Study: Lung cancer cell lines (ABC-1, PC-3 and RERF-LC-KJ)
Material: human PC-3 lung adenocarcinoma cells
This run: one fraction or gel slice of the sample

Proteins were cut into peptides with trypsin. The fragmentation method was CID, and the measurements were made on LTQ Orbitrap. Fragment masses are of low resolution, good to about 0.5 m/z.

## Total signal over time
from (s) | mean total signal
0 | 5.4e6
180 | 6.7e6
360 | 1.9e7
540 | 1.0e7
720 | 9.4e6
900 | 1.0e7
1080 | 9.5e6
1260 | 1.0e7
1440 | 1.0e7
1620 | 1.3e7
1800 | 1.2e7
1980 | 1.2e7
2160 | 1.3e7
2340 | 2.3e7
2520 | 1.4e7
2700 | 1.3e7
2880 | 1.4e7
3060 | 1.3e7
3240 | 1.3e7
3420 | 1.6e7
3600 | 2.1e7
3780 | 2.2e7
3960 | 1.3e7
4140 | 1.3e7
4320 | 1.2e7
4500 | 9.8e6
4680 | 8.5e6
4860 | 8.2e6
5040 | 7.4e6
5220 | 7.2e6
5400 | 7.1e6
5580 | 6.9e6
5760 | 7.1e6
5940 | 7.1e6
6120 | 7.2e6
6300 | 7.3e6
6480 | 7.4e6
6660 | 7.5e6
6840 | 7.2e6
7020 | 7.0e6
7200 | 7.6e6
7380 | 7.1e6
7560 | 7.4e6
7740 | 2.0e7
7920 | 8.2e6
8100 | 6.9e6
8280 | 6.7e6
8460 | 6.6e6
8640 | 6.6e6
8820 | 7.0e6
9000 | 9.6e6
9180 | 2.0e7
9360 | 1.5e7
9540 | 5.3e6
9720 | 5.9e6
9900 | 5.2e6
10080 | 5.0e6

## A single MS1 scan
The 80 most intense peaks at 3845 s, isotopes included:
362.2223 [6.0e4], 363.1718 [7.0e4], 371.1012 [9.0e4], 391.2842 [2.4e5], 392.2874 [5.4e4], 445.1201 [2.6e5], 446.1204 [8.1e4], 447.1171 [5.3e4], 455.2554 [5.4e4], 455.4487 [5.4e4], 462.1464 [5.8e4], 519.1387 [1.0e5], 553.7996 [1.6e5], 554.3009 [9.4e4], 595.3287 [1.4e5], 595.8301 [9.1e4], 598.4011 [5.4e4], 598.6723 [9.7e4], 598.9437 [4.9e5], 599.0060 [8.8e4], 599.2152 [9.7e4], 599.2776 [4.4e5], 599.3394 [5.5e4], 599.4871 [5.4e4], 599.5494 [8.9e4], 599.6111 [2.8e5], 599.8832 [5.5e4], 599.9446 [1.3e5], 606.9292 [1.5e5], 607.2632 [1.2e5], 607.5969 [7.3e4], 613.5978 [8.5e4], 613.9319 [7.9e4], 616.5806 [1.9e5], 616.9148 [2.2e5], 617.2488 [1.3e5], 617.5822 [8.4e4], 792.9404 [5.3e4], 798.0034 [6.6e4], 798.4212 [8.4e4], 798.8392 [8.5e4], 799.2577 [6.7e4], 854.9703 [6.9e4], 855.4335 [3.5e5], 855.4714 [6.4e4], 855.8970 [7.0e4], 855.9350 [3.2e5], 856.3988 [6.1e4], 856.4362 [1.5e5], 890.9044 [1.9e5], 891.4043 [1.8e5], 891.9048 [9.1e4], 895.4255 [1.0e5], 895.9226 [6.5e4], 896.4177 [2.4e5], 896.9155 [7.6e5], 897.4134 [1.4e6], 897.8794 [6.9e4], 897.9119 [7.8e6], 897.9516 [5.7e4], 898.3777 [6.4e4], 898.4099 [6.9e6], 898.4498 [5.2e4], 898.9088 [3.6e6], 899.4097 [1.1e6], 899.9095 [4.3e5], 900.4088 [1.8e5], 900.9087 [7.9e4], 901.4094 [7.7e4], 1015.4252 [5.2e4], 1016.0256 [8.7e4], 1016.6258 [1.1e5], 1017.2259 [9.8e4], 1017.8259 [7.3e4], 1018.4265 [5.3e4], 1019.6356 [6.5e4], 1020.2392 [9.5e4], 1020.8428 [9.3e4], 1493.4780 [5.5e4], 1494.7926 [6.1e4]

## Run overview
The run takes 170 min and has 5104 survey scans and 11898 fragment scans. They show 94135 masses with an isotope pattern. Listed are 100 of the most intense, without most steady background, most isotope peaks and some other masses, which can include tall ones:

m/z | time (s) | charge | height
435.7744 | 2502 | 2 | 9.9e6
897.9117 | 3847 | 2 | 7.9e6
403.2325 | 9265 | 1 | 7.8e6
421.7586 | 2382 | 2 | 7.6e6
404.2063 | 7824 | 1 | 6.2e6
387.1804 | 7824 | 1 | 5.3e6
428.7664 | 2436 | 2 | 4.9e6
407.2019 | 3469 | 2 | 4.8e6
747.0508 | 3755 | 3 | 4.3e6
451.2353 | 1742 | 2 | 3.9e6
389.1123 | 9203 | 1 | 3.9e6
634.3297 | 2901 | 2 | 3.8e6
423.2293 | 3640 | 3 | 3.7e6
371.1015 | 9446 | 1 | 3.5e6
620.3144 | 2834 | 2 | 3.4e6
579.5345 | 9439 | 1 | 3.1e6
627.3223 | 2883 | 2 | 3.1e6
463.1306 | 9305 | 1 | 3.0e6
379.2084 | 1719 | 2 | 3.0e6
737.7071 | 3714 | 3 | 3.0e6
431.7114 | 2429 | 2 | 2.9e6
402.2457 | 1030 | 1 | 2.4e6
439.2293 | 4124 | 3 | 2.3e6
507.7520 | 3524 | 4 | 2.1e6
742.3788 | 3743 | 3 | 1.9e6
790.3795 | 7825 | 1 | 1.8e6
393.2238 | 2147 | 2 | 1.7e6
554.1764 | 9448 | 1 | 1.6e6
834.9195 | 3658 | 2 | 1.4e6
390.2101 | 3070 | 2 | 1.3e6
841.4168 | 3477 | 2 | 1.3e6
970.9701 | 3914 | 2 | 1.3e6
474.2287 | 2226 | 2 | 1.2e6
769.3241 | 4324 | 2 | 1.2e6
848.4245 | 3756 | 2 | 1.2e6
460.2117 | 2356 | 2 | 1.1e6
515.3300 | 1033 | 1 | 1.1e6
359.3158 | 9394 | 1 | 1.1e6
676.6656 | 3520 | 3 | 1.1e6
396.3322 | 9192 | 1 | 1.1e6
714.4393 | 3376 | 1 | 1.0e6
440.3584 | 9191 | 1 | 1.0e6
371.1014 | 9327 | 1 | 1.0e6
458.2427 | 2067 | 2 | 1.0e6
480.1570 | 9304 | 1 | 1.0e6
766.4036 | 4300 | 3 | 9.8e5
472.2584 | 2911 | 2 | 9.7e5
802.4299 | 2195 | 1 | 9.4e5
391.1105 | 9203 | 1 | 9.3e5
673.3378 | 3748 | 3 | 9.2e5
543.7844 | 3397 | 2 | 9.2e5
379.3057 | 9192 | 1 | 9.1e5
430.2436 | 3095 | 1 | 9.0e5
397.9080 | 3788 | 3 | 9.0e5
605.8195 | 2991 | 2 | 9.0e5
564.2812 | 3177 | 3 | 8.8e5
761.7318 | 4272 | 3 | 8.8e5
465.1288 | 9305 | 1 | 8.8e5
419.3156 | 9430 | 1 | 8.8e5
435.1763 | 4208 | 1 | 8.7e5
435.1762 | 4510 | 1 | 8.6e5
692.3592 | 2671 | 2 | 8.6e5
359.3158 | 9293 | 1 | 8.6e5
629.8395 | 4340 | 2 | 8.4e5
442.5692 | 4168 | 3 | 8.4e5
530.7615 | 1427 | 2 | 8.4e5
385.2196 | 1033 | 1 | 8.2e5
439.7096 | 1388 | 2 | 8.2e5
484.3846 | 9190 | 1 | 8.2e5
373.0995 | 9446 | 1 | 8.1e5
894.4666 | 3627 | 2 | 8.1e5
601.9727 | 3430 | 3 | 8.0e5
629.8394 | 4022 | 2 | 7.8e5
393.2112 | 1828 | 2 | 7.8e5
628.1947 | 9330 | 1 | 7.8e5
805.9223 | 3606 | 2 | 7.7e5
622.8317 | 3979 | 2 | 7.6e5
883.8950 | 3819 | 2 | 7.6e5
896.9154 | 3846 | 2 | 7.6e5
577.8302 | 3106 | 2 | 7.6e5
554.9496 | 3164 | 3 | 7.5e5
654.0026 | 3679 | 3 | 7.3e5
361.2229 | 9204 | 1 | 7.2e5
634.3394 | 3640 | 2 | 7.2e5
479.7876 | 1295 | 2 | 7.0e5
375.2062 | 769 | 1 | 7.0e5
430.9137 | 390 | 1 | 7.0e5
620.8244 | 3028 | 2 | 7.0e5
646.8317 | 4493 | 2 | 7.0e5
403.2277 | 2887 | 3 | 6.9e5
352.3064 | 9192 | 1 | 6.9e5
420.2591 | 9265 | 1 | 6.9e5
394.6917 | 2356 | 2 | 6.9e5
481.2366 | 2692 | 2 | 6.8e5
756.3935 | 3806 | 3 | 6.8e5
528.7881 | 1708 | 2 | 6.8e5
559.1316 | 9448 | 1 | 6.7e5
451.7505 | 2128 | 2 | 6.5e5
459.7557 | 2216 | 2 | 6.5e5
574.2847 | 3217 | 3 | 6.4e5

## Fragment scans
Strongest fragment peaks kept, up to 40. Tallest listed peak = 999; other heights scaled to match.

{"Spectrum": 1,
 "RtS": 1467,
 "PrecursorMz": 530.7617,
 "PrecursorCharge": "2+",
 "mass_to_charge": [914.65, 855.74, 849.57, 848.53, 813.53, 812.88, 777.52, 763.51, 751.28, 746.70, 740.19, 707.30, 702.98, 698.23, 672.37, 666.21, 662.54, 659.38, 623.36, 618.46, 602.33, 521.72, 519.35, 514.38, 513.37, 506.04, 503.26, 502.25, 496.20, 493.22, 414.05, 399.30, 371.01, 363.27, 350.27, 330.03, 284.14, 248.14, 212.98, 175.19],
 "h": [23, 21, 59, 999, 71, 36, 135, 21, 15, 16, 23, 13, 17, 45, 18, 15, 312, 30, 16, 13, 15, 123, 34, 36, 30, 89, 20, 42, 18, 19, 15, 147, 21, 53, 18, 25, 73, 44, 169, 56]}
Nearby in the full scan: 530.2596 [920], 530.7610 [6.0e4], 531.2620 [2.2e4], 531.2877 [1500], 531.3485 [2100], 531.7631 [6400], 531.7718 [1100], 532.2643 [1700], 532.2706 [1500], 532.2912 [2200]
Peak assignments:
b2	212.98
y2	248.14
b3	284.14
y3	363.27
b4	399.30
precursor-H2O++	521.72
y6	662.54
b7	698.23
y7	777.52
b8	813.53
y8	848.53
y8 M+1	849.57
b9	914.65
What it could be: {"VLADPSDDTK": 0.99}
Source protein: Plectin (PLEC, Q15149) (or a close relative)

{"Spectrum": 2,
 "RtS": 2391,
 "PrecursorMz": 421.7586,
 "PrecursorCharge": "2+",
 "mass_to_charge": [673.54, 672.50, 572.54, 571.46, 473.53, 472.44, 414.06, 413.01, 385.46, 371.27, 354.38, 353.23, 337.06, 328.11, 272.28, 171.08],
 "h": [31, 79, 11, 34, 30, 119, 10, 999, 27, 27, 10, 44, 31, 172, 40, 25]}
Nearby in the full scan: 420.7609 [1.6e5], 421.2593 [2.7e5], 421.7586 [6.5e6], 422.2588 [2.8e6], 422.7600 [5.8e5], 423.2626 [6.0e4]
Peak assignments:
b2	171.08
y6-H2O++	328.11
y6++	337.06
b4-H2O	353.23
b4-H2O M+1	354.38
b4	371.27
y3	385.46
precursor-H2O++	413.01
y4	472.44
y4 M+1	473.53
y6	672.50
y6 M+1	673.54
What it could be: {"VATVSLPR": 0.99}
Source protein: Trypsin (P00761, Sus scrofa), a common contaminant

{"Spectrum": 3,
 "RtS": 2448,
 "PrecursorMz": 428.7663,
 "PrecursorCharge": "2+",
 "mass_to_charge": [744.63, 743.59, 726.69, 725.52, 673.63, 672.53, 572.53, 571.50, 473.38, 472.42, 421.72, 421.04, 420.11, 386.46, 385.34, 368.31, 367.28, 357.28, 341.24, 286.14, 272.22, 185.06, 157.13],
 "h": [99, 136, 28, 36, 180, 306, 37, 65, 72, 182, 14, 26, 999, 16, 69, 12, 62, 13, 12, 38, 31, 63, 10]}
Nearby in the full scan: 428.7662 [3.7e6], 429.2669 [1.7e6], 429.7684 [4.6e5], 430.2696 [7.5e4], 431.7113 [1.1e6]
Peak assignments:
y2	272.22
precursor-H2O++	420.11
y4	472.42
y4 M+1	473.38
What it could be: {"VTIASLPR": 0.70, "none of these": 0.30}
Source protein: Inositol 1,4,5-triphosphate receptor associated 2 (IRAG2, Q12912), if the peptide is right

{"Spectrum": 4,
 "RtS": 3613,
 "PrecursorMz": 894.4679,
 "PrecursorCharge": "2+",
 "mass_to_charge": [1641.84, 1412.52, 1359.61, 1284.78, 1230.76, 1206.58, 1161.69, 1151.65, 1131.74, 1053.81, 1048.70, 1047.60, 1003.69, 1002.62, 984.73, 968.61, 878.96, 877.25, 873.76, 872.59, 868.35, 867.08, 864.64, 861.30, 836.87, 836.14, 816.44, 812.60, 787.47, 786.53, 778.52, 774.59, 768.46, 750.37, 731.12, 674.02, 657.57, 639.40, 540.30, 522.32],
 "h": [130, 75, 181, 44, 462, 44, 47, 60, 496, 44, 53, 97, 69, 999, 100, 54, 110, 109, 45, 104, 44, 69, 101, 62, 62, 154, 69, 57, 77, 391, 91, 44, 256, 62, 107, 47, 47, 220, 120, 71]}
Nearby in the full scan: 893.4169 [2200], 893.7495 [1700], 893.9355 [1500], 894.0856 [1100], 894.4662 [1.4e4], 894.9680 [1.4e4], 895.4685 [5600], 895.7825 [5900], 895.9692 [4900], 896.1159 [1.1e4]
Peak assignments:
b5-H2O	540.30
b6-H2O	639.40
b6	657.57
b7-H2O	768.46
y14-H2O++	778.52
b7	786.53
y9-H2O	984.73
y9	1002.62
y9 M+1	1003.69
y10	1131.74
y11	1230.76
y12	1359.61
b15	1641.84
What it could be: {"TITLEVEPSDTIENVK": 0.90}
Source protein: Ubiquitin-ribosomal protein eL40 fusion protein (UBA52, P62987) (or a close relative)

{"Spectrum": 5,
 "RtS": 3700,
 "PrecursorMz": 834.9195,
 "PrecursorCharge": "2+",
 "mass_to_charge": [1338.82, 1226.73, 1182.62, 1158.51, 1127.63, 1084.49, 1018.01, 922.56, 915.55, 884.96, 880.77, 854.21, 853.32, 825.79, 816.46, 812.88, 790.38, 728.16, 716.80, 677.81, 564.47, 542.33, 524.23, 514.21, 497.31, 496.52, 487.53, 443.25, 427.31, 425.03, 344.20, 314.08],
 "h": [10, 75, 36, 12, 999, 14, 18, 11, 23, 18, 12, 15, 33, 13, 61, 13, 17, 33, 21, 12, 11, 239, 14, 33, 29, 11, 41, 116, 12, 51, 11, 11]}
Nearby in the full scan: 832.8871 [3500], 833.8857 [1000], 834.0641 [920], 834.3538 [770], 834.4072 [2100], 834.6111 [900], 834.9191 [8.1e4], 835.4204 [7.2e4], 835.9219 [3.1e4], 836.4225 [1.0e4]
Peak assignments:
b4	443.25
a5	514.21
b5	542.33
y14++	728.16
y8	816.46
b8	853.32
b8 M+1	854.21
y9	915.55
y11	1127.63
b11	1182.62
y12	1226.73
What it could be: {"VDVEVPDVSLEGPEGK": 0.90}
Source protein: Neuroblast differentiation-associated protein AHNAK (AHNAK, Q09666)

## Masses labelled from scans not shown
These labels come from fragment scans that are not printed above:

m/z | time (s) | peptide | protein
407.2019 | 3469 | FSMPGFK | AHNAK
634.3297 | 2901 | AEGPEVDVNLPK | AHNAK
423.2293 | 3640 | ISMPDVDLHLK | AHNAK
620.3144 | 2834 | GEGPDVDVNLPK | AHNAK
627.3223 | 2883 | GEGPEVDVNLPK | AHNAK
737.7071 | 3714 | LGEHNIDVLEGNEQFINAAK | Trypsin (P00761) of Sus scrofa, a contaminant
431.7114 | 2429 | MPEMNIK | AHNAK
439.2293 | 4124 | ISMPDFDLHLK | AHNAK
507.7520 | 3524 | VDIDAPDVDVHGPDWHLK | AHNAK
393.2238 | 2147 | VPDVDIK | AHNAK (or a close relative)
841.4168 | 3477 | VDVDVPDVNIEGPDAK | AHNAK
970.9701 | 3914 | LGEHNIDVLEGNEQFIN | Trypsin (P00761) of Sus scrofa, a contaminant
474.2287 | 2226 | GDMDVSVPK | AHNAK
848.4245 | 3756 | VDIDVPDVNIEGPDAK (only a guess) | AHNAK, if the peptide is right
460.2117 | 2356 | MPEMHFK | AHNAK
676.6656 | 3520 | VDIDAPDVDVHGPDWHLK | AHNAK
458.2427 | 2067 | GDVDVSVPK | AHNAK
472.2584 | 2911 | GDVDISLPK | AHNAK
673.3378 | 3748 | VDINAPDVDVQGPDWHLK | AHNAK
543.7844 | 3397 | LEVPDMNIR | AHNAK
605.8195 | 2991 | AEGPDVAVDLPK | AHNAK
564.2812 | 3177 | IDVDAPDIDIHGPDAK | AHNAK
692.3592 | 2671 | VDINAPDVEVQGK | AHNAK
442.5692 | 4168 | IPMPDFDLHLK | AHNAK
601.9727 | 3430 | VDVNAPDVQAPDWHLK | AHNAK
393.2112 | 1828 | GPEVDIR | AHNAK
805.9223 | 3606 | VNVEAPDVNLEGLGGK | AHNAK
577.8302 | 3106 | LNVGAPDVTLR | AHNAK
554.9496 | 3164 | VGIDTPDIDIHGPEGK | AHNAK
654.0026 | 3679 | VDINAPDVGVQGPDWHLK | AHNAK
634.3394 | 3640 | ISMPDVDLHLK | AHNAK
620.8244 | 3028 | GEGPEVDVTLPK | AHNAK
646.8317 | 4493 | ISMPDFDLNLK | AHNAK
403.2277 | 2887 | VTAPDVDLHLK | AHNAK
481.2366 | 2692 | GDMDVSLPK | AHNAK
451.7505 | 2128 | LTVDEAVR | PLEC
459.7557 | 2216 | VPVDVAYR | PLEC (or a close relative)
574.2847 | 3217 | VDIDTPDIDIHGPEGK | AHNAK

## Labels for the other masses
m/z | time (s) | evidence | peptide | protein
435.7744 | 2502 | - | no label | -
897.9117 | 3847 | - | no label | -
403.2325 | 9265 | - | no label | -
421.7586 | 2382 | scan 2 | VATVSLPR | Trypsin (P00761) of Sus scrofa, a contaminant
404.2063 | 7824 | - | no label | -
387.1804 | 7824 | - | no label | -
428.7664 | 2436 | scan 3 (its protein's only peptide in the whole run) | VTIASLPR (uncertain) | IRAG2, if the peptide is right (rests on one peptide)
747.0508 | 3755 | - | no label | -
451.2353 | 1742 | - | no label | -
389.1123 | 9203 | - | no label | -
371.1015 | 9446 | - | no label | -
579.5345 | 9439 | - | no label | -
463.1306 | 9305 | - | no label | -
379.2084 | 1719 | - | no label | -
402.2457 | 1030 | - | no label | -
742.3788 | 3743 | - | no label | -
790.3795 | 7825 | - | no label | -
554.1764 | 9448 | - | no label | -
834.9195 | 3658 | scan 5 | VDVEVPDVSLEGPEGK | AHNAK
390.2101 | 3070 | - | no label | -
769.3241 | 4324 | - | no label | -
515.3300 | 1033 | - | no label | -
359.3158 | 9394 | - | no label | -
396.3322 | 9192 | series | likely an ethoxylated polymer, in a series with steps of C2H4O | -
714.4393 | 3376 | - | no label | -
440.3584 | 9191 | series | likely an ethoxylated polymer, in a series with steps of C2H4O | -
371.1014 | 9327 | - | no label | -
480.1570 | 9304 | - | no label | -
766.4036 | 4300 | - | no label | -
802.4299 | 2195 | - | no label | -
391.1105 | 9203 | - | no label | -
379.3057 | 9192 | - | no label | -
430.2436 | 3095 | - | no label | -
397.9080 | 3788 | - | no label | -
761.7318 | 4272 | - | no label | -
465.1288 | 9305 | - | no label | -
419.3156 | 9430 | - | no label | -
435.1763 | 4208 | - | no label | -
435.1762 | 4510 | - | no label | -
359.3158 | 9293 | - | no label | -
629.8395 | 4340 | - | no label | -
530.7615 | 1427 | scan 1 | VLADPSDDTK | PLEC (or a close relative)
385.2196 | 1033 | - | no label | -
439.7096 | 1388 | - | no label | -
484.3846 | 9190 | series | likely an ethoxylated polymer, in a series with steps of C2H4O | -
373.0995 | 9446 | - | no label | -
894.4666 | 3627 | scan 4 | TITLEVEPSDTIENVK | UBA52 (or a close relative)
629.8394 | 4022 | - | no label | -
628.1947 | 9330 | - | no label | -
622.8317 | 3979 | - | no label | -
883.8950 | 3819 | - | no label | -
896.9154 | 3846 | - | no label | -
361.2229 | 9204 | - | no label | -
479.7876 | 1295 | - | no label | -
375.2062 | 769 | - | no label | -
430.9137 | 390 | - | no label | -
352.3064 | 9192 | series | likely an ethoxylated polymer, in a series with steps of C2H4O | -
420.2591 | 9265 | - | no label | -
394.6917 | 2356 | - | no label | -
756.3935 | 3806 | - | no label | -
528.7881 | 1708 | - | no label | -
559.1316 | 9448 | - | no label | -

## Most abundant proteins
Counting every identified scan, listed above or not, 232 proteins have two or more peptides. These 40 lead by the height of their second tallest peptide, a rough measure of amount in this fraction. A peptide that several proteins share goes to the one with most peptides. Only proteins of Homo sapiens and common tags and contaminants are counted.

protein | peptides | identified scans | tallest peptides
Neuroblast differentiation-associated protein AHNAK (AHNAK, Q09666) | 218 | 363 | 4.8e6 3.8e6 3.7e6
Trypsin (P00761, Sus scrofa), a common contaminant | 5 | 17 | 7.6e6 3.0e6 1.9e6
Ubiquitin-ribosomal protein eL40 fusion protein (UBA52, P62987) (or a close relative) | 3 | 3 | 9.3e5 8.1e5 6.4e5
Elongation factor 1-alpha 1 (EEF1A1, P68104) (or a close relative) | 9 | 14 | 8.1e5 8.0e5 5.2e5
Plectin (PLEC, Q15149) | 180 | 229 | 8.4e5 6.5e5 6.5e5
Actin, cytoplasmic 1 (ACTB, P60709) (or a close relative) | 9 | 19 | 4.9e5 3.7e5 3.6e5
Solute carrier family 2, facilitated glucose transporter member 3 (SLC2A3, P11169) | 7 | 11 | 4.8e5 3.7e5 3.3e5
Neutral amino acid transporter B(0) (SLC1A5, Q15758) | 8 | 9 | 4.2e5 3.4e5 2.8e5
Cytoplasmic dynein 1 heavy chain 1 (DYNC1H1, Q14204) | 121 | 145 | 3.6e5 3.2e5 3.0e5
Heat shock protein HSP 90-beta (HSP90AB1, P08238) | 20 | 26 | 3.1e5 3.1e5 3.1e5
Fatty acid synthase (FASN, P49327) | 41 | 45 | 3.1e5 3.0e5 2.8e5
Solute carrier family 25 member 3 (SLC25A3, Q00325) | 3 | 4 | 4.0e5 2.9e5 1.2e5
Protein ERGIC-53 (LMAN1, P49257) | 9 | 9 | 2.7e5 2.2e5 1.8e5
Sodium/potassium-transporting ATPase subunit alpha-1 (ATP1A1, P05023) | 25 | 29 | 2.0e5 1.9e5 1.9e5
Reticulon-4 (RTN4, Q9NQC3) | 8 | 8 | 2.7e5 1.8e5 6.6e4
Epiplakin (EPPK1, P58107) | 33 | 37 | 1.8e5 1.7e5 1.5e5
DNA-dependent protein kinase catalytic subunit (PRKDC, P78527) | 53 | 56 | 2.3e5 1.6e5 1.4e5
Histone H4 (H4C1, P62805) | 5 | 5 | 2.1e5 1.6e5 1.0e5
Serine/arginine repetitive matrix protein 2 (SRRM2, Q9UQ35) | 22 | 26 | 1.8e5 1.5e5 1.1e5
ADP/ATP translocase 2 (SLC25A5, P05141) | 5 | 5 | 2.6e5 1.5e5 6.0e4
Pyruvate kinase PKM (PKM, P14618) | 18 | 21 | 1.6e5 1.4e5 1.4e5
Heat shock cognate 71 kDa protein (HSPA8, P11142) | 9 | 36 | 1.4e5 1.3e5 1.1e5
Endoplasmic reticulum chaperone BiP (HSPA5, P11021) | 9 | 10 | 1.4e5 1.3e5 4.6e4
Myosin-9 (MYH9, P35579) | 46 | 53 | 1.5e5 1.1e5 1.1e5
Dolichyl-diphosphooligosaccharide--protein glycosyltransferase subunit 1 (RPN1, P04843) | 16 | 16 | 1.3e5 1.1e5 1.0e5
Annexin A2 (ANXA2, P07355) | 10 | 10 | 1.4e5 1.1e5 9.7e4
E3 ubiquitin-protein ligase HUWE1 (HUWE1, Q7Z6Z7) | 45 | 46 | 1.0e5 1.0e5 9.9e4
Filamin-B (FLNB, O75369) | 44 | 45 | 1.2e5 1.0e5 8.2e4
Ribosome-binding protein 1 (RRBP1, Q9P2E9) | 31 | 34 | 1.3e5 1.0e5 9.2e4
Sarcoplasmic/endoplasmic reticulum calcium ATPase 2 (ATP2A2, P16615) | 9 | 9 | 1.3e5 1.0e5 7.8e4
Claudin-6 (CLDN6, P56747) | 3 | 3 | 1.7e5 1.0e5 7.1e4
Transmembrane protein 205 (TMEM205, Q6UW68) | 2 | 3 | 1.8e5 1.0e5
Albumin (ALB, P02768) | 7 | 27 | 1.1e5 9.6e4 6.4e4
Coatomer subunit beta' (COPB2, P35606) | 16 | 16 | 1.2e5 9.4e4 7.3e4
B-cell receptor-associated protein 31 (BCAP31, P51572) | 3 | 3 | 9.5e4 9.2e4 8600
Protein SON (SON, P18583) | 14 | 14 | 9.8e4 8.8e4 8.1e4
Transmembrane emp24 domain-containing protein 10 (TMED10, P49755) | 4 | 4 | 9.2e4 8.8e4 3.9e4
Ras GTPase-activating-like protein IQGAP1 (IQGAP1, P46940) | 31 | 34 | 9.2e4 8.4e4 7.8e4
Tubulin alpha-1B chain (TUBA1B, P68363) (or a close relative) | 9 | 9 | 9.8e4 8.4e4 7.4e4
Solute carrier family 2, facilitated glucose transporter member 1 (SLC2A1, P11166) | 3 | 4 | 1.3e5 8.3e4 7.6e4